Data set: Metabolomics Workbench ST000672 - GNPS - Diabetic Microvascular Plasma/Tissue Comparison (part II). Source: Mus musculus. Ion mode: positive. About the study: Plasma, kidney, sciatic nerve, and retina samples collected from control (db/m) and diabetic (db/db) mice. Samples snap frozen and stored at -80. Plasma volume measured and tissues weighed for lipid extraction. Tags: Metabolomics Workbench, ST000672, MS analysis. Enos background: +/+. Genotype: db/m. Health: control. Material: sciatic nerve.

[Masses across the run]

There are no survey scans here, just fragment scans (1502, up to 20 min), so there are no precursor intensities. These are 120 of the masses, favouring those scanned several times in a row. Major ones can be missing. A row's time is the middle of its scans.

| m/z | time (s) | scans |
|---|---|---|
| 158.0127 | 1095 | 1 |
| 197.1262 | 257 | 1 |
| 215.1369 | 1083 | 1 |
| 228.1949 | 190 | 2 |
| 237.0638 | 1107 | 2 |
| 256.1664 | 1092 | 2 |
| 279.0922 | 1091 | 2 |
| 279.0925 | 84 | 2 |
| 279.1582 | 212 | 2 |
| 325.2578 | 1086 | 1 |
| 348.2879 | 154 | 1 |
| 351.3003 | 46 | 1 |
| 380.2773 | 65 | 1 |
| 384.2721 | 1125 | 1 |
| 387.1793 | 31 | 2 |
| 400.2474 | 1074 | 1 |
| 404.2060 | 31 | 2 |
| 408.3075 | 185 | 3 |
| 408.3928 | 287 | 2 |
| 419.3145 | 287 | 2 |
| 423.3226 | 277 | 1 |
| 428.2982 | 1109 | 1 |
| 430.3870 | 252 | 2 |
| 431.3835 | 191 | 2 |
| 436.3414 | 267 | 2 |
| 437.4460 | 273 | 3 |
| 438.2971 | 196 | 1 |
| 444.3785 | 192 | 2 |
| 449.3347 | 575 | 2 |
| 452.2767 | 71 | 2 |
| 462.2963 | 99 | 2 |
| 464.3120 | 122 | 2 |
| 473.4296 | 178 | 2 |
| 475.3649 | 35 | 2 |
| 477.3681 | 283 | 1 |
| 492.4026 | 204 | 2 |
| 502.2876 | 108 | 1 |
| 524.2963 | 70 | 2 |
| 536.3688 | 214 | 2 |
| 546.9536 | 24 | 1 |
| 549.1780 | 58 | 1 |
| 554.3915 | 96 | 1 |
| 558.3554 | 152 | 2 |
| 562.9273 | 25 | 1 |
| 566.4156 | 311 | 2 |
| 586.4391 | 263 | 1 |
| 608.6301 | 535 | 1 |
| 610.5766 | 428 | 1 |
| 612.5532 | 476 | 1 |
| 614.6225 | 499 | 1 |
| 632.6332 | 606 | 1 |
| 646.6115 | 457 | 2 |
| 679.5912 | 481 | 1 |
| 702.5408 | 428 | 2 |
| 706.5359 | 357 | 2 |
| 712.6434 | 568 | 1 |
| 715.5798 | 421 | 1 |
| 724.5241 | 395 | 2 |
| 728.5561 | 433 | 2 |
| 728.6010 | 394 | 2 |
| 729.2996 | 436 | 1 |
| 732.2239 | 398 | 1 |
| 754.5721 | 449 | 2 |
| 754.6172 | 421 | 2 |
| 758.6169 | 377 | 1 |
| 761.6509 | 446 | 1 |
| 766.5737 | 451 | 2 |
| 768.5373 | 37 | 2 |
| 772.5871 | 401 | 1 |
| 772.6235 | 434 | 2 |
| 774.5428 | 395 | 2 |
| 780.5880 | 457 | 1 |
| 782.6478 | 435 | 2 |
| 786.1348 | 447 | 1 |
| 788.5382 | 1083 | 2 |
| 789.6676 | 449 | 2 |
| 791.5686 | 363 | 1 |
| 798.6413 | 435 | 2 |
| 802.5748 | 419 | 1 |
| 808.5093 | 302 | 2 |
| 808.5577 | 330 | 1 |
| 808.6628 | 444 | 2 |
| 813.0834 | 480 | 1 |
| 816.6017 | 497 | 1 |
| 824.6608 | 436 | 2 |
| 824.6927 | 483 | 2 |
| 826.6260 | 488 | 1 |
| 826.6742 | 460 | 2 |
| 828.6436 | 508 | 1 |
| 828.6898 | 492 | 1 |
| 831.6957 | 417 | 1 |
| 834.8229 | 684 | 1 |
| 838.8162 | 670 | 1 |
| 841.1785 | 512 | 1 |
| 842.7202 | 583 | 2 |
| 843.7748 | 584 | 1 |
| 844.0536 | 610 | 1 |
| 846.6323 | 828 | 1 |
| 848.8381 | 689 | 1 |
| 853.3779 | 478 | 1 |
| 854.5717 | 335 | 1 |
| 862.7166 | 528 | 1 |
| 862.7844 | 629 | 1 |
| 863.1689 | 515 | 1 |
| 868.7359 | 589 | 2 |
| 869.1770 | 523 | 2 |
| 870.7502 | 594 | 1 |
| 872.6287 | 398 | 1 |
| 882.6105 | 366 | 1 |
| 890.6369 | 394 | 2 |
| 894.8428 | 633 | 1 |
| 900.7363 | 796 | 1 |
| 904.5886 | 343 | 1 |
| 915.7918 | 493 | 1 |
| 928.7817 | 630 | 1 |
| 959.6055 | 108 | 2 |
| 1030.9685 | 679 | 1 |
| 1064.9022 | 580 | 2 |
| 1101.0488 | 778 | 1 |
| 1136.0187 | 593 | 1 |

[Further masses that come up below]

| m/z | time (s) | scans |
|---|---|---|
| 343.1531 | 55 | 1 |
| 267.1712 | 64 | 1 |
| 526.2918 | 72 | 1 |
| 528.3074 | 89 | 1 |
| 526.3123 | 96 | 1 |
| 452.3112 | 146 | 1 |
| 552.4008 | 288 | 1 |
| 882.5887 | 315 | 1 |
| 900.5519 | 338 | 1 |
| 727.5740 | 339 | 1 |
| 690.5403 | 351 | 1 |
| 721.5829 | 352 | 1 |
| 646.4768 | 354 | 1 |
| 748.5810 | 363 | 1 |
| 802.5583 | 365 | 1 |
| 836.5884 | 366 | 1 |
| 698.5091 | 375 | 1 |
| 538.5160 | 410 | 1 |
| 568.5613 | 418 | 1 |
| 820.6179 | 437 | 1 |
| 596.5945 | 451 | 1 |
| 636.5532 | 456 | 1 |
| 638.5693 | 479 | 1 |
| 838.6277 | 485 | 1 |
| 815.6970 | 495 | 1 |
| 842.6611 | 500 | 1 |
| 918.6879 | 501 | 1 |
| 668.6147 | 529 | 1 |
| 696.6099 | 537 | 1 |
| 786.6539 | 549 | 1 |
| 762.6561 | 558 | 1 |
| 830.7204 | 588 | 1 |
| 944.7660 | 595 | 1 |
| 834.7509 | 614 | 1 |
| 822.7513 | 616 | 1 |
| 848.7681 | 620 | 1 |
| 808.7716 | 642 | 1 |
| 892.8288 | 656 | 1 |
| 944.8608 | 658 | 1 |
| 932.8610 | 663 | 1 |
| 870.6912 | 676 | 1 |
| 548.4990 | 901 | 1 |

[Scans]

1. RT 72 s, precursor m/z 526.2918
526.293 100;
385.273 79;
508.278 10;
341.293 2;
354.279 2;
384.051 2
lysophosphatidylethanolamine; LPE 22:6; C27H44NO7P; [M+H]+. The chain is known only by its carbons and double bonds.
Peak formulas, by exact mass:
526.293 = precursor
385.273 = C25H37O3+ (loss of C2H8NO4P)

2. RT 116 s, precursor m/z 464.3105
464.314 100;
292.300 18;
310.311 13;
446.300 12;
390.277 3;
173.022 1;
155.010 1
Lipid LPE O-18:2 (C23H46NO6P, [M+H]+); chains and positions are not fixed.
Peak formulas, by exact mass:
464.314 = precursor
446.300 = C23H45NO5P+ (loss of H2O)
390.277 = C20H41NO4P+ (loss of C3H6O2)
310.311 = C20H40NO+ (loss of C3H7O5P)
292.300 = C20H38N+ (loss of C3H9O6P)

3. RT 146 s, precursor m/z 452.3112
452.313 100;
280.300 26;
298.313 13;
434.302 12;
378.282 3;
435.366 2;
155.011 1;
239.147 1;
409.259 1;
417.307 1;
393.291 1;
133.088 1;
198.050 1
Lipid LPE O-17:1 (C22H46NO6P, [M+H]+); chains and positions are not fixed.
Peak formulas, by exact mass:
452.313 = precursor
434.302 = C22H45NO5P+ (loss of H2O)
280.300 = C19H38N+ (loss of C3H9O6P)
155.011 = C3H8O5P+

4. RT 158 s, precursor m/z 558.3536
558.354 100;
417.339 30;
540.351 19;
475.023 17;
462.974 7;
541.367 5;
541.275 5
Fragments are those of a lysophosphatidylethanolamine. Mass fits LPE 24:4, C29H52NO7P, as [M+H]+. Double-bond position and branching are not determined.
Peak formulas, by exact mass:
558.354 = precursor
417.339 = C27H45O3+ (loss of C2H8NO4P)

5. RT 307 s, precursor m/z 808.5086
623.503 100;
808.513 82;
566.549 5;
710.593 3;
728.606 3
phosphatidylserine; PS 38:6; C44H74NO10P; [M+H]+.

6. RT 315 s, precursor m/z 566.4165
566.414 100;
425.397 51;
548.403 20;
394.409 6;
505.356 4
Level 3: LPE 24:0 | C29H60NO7P | [M+H]+. The spectrum gives chain length, not branching or attachment site.
Peak formulas, by exact mass:
566.414 = precursor
425.397 = C27H53O3+ (loss of C2H8NO4P)

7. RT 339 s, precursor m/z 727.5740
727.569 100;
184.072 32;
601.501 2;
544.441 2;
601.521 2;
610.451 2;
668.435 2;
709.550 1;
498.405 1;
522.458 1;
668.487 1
[M+H]+ of SM 36:3;O2, C41H79N2O6P (rule-based lipid annotation). Sum composition; the individual chains are not resolved.
Peak formulas, by exact mass:
727.569 = precursor
184.072 = C5H15NO4P+

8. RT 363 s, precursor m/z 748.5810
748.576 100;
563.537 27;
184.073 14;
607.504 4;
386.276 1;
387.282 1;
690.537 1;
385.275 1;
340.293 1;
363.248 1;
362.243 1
phosphatidylcholine; PC 33:0; C41H82NO8P; [M+H]+. Only the total of carbons and double bonds is known.
Peak formulas, by exact mass:
607.504 = C34H72O6P+ (loss of C7H11NO2)
563.537 = C37H71O3+ (loss of C4H12NO5P)
184.073 = C5H15NO4P+

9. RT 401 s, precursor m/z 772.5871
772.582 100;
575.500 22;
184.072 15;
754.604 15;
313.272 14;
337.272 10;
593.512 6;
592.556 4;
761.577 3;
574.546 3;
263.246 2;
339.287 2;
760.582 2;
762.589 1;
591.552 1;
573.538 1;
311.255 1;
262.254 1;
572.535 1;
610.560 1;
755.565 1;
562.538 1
MGDG 16:0_18:2, C43H78O10, [M+NH4]+; monogalactosyldiacylglycerol by its class-specific fragments.
Peak formulas, by exact mass:
593.512 = C37H69O5+ (loss of C6H13NO5)
592.556 = C42H72O+•
591.552 = C42H71O+
575.500 = C37H67O4+ (loss of C6H15NO6)
574.546 = C42H70+•
573.538 = C42H69+
337.272 = C21H37O3+
313.272 = C19H37O3+
262.254 = C18H32N+

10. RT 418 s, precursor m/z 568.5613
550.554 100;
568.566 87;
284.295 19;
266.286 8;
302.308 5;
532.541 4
Cer 36:0;O2, C36H73NO3, [M+H]+ (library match). Sum composition; the individual chains are not resolved.
Peak formulas, by exact mass:
568.566 = precursor
550.554 = C36H72NO2+ (loss of H2O)
284.295 = C18H38NO+

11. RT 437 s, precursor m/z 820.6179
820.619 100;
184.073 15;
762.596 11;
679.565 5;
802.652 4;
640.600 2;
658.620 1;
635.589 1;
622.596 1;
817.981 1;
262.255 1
ether phosphatidylcholine; PC O-40:6; C48H86NO7P; [M+H]+.
Peak formulas, by exact mass:
820.619 = precursor
762.596 = C46H83O6P+•
640.600 = C43H78NO2+ (loss of C5H9O5P)
184.073 = C5H15NO4P+

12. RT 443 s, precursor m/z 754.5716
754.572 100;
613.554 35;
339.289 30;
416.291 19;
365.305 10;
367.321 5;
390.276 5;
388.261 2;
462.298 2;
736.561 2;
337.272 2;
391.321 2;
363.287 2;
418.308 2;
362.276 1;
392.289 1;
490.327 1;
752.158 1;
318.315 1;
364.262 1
Lipid PE O-38:4 (C43H80NO7P, [M+H]+); chains and positions are not fixed.
Peak formulas, by exact mass:
754.572 = precursor
736.561 = C43H79NO6P+ (loss of H2O)
613.554 = C41H73O3+ (loss of C2H8NO4P)
462.298 = C23H45NO6P+
418.308 = C22H45NO4P+
416.291 = C22H43NO4P+
391.321 = C25H43O3+
390.276 = C20H41NO4P+
367.321 = C23H43O3+
365.305 = C23H41O3+
339.289 = C21H39O3+
337.272 = C21H37O3+

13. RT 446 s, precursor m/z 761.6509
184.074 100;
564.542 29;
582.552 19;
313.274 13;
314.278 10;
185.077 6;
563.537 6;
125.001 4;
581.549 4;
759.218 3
[M+H]+ of SM 38:0;O2, C43H89N2O6P (rule-based lipid annotation).
Peak formulas, by exact mass:
563.537 = C37H71O3+
313.274 = C19H37O3+
184.074 = C5H15NO4P+
125.001 = C2H6O4P+

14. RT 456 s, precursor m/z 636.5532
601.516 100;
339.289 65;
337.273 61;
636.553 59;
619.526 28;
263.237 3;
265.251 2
The fragments point to diacylglycerol: DG 18:1_18:2, C39H70O5, [M+NH4]+.
Peak formulas, by exact mass:
636.553 = precursor
619.526 = C39H71O5+ (loss of NH3)
601.516 = C39H69O4+ (loss of H2O + NH3)
339.289 = C21H39O3+
337.273 = C21H37O3+

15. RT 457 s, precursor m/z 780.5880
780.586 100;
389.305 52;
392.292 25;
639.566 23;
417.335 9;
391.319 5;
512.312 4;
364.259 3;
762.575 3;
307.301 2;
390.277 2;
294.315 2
A weak lead: PE O-40:5, C45H82NO7P, [M+H]+.
Peak formulas, by exact mass:
780.586 = precursor
762.575 = C45H81NO6P+ (loss of H2O)
512.312 = C27H47NO6P+
417.335 = C27H45O3+
392.292 = C20H43NO4P+
391.319 = C25H43O3+
389.305 = C25H41O3+
364.259 = C18H39NO4P+

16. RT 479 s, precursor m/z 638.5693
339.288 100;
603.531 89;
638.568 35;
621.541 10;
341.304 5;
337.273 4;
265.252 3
[M+NH4]+ of DG 18:1_18:1, C39H72O5 (rule-based lipid annotation). Double-bond positions are not determined.
Peak formulas, by exact mass:
638.568 = precursor
621.541 = C39H73O5+ (loss of NH3)
603.531 = C39H71O4+ (loss of H2O + NH3)
341.304 = C21H41O3+
339.288 = C21H39O3+
337.273 = C21H37O3+

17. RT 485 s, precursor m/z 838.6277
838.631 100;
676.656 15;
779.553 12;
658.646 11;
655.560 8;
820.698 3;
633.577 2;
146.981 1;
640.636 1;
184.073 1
Probably PC 38:1, C46H90NO8P, as [M+Na]+.
Peak formulas, by exact mass:
838.631 = precursor
779.553 = C43H81NaO8P+ (loss of C3H9N)
146.981 = C2H5NaO4P+

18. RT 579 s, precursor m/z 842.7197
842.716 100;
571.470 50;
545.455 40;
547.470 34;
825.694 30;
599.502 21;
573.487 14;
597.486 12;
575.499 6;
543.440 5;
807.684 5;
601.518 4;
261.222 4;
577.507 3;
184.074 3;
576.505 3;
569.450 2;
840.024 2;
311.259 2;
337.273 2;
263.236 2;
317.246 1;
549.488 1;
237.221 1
triacylglycerol; TG 50:5; C53H92O6; [M+NH4]+. Only the total of carbons and double bonds is known.
Peak formulas, by exact mass:
842.716 = precursor
825.694 = C53H93O6+ (loss of NH3)
807.684 = C53H91O5+ (loss of H2O + NH3)
601.518 = C39H69O4+
599.502 = C39H67O4+
597.486 = C39H65O4+
575.499 = C37H67O4+
573.487 = C37H65O4+
571.470 = C37H63O4+
547.470 = C35H63O4+
545.455 = C35H61O4+
543.440 = C35H59O4+
261.222 = C18H29O+

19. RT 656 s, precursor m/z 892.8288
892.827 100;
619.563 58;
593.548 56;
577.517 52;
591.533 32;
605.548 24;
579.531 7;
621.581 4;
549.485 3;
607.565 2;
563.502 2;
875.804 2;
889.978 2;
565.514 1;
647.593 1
Level 3: TG 53:1 | C56H106O6 | [M+NH4]+.
Peak formulas, by exact mass:
892.827 = precursor
621.581 = C40H77O4+
619.563 = C40H75O4+
607.565 = C39H75O4+
605.548 = C39H73O4+
593.548 = C38H73O4+
591.533 = C38H71O4+
579.531 = C37H71O4+
577.517 = C37H69O4+
549.485 = C35H65O4+

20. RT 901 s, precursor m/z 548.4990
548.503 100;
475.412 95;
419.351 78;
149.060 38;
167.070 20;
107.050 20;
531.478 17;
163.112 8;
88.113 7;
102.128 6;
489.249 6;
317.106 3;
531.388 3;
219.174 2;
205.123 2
Likely Irganox 1076, CCCCCCCCCCCCCCCCCCOC(=O)CCc1cc(C(C)(C)C)c(O)c(C(C)(C)C)c1 or a close isomer (C35H62O3, [M+NH4]+). Likely class: Fatty Acyls.
Structure candidates for C35H62O3 [M+NH4]+, most likely first:
Irganox 1076, CCCCCCCCCCCCCCCCCCOC(=O)CCc1cc(C(C)(C)C)c(O)c(C(C)(C)C)c1 (0.38)
octadecyl 3-(2,3-ditert-butyl-4-hydroxyphenyl)propanoate, CCCCCCCCCCCCCCCCCCOC(=O)CCc1ccc(O)c(C(C)(C)C)c1C(C)(C)C (0.03)
none of these (0.59)
Peak formulas, by exact mass:
548.503 = precursor
531.478 = C35H63O3+ (loss of NH3)
475.412 = C31H55O3+ (loss of C4H11N)
419.351 = C27H47O3+ (loss of C8H19N)
167.070 = C9H11O3+
163.112 = C11H15O+
149.060 = C9H9O2+
107.050 = C7H7O+

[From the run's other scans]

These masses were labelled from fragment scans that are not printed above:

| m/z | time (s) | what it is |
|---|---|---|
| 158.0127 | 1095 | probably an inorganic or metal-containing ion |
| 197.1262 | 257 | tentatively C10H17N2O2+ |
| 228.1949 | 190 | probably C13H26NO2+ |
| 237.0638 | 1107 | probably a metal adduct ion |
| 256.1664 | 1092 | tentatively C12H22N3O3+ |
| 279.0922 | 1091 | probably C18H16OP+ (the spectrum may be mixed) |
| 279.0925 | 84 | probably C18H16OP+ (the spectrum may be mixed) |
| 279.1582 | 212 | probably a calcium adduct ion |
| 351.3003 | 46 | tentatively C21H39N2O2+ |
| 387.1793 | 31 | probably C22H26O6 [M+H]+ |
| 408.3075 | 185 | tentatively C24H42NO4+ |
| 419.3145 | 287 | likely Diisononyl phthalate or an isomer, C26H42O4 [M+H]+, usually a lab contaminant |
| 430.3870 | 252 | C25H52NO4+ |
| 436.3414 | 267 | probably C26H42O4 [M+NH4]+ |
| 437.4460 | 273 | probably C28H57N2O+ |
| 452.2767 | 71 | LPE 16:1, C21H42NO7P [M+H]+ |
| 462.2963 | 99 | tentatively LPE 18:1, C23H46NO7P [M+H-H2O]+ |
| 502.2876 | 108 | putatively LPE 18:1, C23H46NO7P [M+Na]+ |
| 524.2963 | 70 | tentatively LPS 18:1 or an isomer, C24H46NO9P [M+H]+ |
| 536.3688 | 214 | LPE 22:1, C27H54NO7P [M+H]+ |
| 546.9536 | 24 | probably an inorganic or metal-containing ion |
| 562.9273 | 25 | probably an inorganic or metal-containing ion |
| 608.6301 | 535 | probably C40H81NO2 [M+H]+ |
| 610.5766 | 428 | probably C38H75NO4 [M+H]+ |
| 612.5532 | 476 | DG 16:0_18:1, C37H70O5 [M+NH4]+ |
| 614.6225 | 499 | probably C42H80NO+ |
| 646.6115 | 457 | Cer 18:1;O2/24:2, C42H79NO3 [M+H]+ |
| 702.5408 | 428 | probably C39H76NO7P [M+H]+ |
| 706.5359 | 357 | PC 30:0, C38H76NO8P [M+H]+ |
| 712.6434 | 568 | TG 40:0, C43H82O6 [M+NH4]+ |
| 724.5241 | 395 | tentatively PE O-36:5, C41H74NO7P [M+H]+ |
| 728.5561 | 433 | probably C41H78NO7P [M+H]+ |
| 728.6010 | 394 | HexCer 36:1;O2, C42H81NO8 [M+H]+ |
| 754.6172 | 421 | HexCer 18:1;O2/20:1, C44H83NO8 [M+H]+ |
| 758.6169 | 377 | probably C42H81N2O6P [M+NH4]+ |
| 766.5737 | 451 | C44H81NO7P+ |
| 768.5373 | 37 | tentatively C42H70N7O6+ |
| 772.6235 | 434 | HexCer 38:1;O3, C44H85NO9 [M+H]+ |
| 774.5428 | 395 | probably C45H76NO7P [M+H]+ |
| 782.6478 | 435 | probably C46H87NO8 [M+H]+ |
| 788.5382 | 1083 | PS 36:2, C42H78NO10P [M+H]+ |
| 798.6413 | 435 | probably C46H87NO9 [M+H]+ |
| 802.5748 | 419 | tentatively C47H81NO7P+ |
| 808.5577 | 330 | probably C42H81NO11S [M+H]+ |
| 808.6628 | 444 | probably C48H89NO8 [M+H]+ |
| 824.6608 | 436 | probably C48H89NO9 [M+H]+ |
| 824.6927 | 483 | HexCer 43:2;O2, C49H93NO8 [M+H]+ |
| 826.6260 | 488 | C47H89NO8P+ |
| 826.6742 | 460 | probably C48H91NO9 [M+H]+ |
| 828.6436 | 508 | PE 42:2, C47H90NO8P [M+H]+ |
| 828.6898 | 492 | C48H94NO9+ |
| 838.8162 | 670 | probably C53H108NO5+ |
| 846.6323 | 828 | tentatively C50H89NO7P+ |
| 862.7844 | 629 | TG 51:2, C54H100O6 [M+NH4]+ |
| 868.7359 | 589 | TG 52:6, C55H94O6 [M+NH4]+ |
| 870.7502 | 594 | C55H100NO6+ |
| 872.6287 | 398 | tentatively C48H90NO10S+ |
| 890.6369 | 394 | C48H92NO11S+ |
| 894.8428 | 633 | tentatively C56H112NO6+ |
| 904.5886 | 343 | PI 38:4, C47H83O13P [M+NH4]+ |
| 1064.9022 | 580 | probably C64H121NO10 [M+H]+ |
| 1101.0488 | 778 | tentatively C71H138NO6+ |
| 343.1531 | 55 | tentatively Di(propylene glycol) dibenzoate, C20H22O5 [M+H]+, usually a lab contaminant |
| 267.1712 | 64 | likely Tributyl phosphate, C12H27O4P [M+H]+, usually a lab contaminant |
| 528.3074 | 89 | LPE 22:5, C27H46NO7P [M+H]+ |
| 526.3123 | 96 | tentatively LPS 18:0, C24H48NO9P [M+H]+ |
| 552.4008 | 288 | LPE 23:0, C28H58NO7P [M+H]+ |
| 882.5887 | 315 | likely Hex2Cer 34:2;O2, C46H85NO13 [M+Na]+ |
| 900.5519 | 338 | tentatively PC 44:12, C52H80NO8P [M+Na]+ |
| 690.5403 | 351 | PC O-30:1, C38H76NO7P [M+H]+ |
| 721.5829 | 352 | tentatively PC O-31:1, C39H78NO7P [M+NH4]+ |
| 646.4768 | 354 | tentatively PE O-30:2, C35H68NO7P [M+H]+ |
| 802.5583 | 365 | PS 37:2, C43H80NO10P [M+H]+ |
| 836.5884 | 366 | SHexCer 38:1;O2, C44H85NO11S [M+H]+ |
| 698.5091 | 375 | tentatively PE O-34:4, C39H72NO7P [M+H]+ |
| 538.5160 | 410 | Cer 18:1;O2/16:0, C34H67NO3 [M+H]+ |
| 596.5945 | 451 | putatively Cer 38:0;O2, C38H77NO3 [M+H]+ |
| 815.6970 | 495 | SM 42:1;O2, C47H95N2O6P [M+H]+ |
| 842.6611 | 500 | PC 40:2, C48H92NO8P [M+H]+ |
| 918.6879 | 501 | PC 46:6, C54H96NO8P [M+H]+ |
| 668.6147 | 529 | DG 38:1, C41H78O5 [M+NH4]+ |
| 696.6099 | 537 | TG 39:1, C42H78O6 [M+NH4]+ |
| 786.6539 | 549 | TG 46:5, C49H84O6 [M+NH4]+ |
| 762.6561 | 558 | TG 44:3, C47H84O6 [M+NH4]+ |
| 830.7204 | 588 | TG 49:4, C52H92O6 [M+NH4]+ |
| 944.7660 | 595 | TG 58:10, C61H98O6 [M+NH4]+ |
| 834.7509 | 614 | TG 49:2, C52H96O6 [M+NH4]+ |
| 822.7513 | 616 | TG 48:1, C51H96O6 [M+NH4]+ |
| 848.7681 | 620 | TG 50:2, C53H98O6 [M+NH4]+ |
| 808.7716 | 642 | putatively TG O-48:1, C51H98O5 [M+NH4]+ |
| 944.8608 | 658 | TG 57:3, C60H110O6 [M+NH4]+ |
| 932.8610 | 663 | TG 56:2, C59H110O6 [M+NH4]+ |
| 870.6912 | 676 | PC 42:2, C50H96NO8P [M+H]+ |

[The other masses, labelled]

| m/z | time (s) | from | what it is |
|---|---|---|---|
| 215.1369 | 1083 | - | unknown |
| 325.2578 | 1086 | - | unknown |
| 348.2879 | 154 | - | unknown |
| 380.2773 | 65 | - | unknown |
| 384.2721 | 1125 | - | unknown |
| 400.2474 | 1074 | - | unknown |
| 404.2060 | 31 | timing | probably [M+NH4]+ of the molecule that gives 387.1793 (C22H26O6) |
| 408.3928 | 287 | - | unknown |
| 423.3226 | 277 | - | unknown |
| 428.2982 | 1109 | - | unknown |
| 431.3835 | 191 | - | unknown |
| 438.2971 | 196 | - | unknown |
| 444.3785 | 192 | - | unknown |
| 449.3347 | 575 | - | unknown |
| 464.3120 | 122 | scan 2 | LPE O-18:2, C23H46NO6P [M+H]+ |
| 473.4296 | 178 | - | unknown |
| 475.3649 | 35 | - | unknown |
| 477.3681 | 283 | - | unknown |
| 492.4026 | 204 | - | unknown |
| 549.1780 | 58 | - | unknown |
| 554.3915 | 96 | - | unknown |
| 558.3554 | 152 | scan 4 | LPE 24:4, C29H52NO7P [M+H]+ |
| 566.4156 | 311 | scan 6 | LPE 24:0, C29H60NO7P [M+H]+ |
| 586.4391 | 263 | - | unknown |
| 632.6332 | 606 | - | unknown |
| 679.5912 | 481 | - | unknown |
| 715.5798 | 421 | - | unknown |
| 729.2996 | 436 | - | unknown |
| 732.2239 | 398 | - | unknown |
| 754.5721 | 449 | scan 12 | PE O-38:4, C43H80NO7P [M+H]+ |
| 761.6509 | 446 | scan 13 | SM 38:0;O2, C43H89N2O6P [M+H]+ |
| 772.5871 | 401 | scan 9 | MGDG 16:0_18:2, C43H78O10 [M+NH4]+ |
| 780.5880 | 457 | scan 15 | tentatively PE O-40:5, C45H82NO7P [M+H]+ |
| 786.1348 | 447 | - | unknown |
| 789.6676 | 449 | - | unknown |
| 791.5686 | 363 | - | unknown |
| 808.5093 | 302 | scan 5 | PS 38:6, C44H74NO10P [M+H]+ |
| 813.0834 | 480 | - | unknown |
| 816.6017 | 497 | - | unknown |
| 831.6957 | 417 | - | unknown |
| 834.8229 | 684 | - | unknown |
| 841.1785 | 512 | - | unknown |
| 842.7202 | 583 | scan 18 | TG 50:5, C53H92O6 [M+NH4]+ |
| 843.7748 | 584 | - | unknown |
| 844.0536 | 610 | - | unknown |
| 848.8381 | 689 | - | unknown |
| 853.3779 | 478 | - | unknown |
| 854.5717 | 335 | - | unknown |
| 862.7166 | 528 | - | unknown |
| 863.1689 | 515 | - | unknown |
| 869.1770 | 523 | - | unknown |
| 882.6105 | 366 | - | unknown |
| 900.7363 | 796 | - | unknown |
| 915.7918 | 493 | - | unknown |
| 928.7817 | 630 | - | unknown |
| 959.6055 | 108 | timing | probably [2M+H]+ of the molecule that gives 502.2876 (putatively LPE 18:1) |
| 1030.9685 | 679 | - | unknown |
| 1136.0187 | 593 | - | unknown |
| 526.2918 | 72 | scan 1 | LPE 22:6, C27H44NO7P [M+H]+ |
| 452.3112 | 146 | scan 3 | LPE O-17:1, C22H46NO6P [M+H]+ |
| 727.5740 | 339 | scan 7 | SM 36:3;O2, C41H79N2O6P [M+H]+ |
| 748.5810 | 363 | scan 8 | PC 33:0, C41H82NO8P [M+H]+ |
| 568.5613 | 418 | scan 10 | putatively Cer 36:0;O2, C36H73NO3 [M+H]+ |
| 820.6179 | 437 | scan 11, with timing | PC O-40:6, C48H86NO7P [M+H]+, though it may just be [M+Na]+ of the molecule that gives 798.6413 (C46H87NO9) |
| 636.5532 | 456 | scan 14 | DG 18:1_18:2, C39H70O5 [M+NH4]+ |
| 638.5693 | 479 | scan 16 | DG 18:1_18:1, C39H72O5 [M+NH4]+ |
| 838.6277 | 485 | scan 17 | likely PC 38:1, C46H90NO8P [M+Na]+ |
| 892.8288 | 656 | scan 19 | TG 53:1, C56H106O6 [M+NH4]+ |
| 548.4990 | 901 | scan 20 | likely Irganox 1076 or an isomer, C35H62O3 [M+NH4]+, usually a lab contaminant |

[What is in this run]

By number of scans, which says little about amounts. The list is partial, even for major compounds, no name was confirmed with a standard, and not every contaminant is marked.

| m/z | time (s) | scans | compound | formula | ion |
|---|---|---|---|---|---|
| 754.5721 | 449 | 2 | PE O-38:4 | C43H80NO7P | [M+H]+ |
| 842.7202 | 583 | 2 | TG 50:5 | C53H92O6 | [M+NH4]+ |
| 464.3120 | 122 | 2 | LPE O-18:2 | C23H46NO6P | [M+H]+ |
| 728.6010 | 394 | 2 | HexCer 36:1;O2 | C42H81NO8 | [M+H]+ |
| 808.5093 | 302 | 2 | PS 38:6 | C44H74NO10P | [M+H]+ |
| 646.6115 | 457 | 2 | Cer 18:1;O2/24:2 | C42H79NO3 | [M+H]+ |
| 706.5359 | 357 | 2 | PC 30:0 | C38H76NO8P | [M+H]+ |
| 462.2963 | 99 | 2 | tentatively LPE 18:1 | C23H46NO7P | [M+H-H2O]+ |
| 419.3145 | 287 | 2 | likely Diisononyl phthalate or an isomer, usually a lab contaminant | C26H42O4 | [M+H]+ |
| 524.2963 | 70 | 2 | tentatively LPS 18:1 or an isomer | C24H46NO9P | [M+H]+ |
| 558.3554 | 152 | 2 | LPE 24:4 | C29H52NO7P | [M+H]+ |
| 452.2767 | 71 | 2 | LPE 16:1 | C21H42NO7P | [M+H]+ |
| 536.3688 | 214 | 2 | LPE 22:1 | C27H54NO7P | [M+H]+ |
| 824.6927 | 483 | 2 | HexCer 43:2;O2 | C49H93NO8 | [M+H]+ |
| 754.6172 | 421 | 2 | HexCer 18:1;O2/20:1 | C44H83NO8 | [M+H]+ |
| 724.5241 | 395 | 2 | tentatively PE O-36:5 | C41H74NO7P | [M+H]+ |
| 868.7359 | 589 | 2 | TG 52:6 | C55H94O6 | [M+NH4]+ |
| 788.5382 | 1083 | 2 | PS 36:2 | C42H78NO10P | [M+H]+ |
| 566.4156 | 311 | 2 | LPE 24:0 | C29H60NO7P | [M+H]+ |
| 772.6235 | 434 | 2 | HexCer 38:1;O3 | C44H85NO9 | [M+H]+ |
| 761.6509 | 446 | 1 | SM 38:0;O2 | C43H89N2O6P | [M+H]+ |
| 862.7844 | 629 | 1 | TG 51:2 | C54H100O6 | [M+NH4]+ |
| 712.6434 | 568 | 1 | TG 40:0 | C43H82O6 | [M+NH4]+ |
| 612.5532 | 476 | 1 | DG 16:0_18:1 | C37H70O5 | [M+NH4]+ |
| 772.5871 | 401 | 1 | MGDG 16:0_18:2 | C43H78O10 | [M+NH4]+ |
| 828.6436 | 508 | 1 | PE 42:2 | C47H90NO8P | [M+H]+ |
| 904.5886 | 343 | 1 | PI 38:4 | C47H83O13P | [M+NH4]+ |
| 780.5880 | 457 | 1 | tentatively PE O-40:5 | C45H82NO7P | [M+H]+ |
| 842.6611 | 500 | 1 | PC 40:2 | C48H92NO8P | [M+H]+ |
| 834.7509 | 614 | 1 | TG 49:2 | C52H96O6 | [M+NH4]+ |
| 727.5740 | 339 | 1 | SM 36:3;O2 | C41H79N2O6P | [M+H]+ |
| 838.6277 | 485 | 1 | likely PC 38:1 | C46H90NO8P | [M+Na]+ |
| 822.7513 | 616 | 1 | TG 48:1 | C51H96O6 | [M+NH4]+ |
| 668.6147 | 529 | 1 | DG 38:1 | C41H78O5 | [M+NH4]+ |
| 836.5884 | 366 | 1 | SHexCer 38:1;O2 | C44H85NO11S | [M+H]+ |
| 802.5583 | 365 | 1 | PS 37:2 | C43H80NO10P | [M+H]+ |
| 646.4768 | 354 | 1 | tentatively PE O-30:2 | C35H68NO7P | [M+H]+ |
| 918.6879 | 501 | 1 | PC 46:6 | C54H96NO8P | [M+H]+ |
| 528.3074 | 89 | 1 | LPE 22:5 | C27H46NO7P | [M+H]+ |
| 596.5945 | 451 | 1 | putatively Cer 38:0;O2 | C38H77NO3 | [M+H]+ |
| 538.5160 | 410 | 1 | Cer 18:1;O2/16:0 | C34H67NO3 | [M+H]+ |
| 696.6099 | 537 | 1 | TG 39:1 | C42H78O6 | [M+NH4]+ |
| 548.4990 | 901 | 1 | likely Irganox 1076 or an isomer, usually a lab contaminant | C35H62O3 | [M+NH4]+ |
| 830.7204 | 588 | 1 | TG 49:4 | C52H92O6 | [M+NH4]+ |
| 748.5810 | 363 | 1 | PC 33:0 | C41H82NO8P | [M+H]+ |
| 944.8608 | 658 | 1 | TG 57:3 | C60H110O6 | [M+NH4]+ |
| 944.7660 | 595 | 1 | TG 58:10 | C61H98O6 | [M+NH4]+ |
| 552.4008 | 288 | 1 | LPE 23:0 | C28H58NO7P | [M+H]+ |
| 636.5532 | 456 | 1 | DG 18:1_18:2 | C39H70O5 | [M+NH4]+ |
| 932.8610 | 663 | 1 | TG 56:2 | C59H110O6 | [M+NH4]+ |
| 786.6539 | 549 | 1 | TG 46:5 | C49H84O6 | [M+NH4]+ |
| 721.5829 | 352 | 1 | tentatively PC O-31:1 | C39H78NO7P | [M+NH4]+ |
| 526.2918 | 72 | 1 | LPE 22:6 | C27H44NO7P | [M+H]+ |
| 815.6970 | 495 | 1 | SM 42:1;O2 | C47H95N2O6P | [M+H]+ |
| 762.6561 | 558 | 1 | TG 44:3 | C47H84O6 | [M+NH4]+ |
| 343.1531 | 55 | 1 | tentatively Di(propylene glycol) dibenzoate, usually a lab contaminant | C20H22O5 | [M+H]+ |
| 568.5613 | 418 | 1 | putatively Cer 36:0;O2 | C36H73NO3 | [M+H]+ |
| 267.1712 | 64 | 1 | likely Tributyl phosphate, usually a lab contaminant | C12H27O4P | [M+H]+ |
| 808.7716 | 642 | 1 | putatively TG O-48:1 | C51H98O5 | [M+NH4]+ |
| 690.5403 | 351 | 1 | PC O-30:1 | C38H76NO7P | [M+H]+ |
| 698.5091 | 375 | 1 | tentatively PE O-34:4 | C39H72NO7P | [M+H]+ |
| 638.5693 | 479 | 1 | DG 18:1_18:1 | C39H72O5 | [M+NH4]+ |
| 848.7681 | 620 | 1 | TG 50:2 | C53H98O6 | [M+NH4]+ |
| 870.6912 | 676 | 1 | PC 42:2 | C50H96NO8P | [M+H]+ |
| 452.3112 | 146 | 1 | LPE O-17:1 | C22H46NO6P | [M+H]+ |
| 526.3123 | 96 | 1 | tentatively LPS 18:0 | C24H48NO9P | [M+H]+ |
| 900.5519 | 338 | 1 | tentatively PC 44:12 | C52H80NO8P | [M+Na]+ |
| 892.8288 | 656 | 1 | TG 53:1 | C56H106O6 | [M+NH4]+ |
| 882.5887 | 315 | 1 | likely Hex2Cer 34:2;O2 | C46H85NO13 | [M+Na]+ |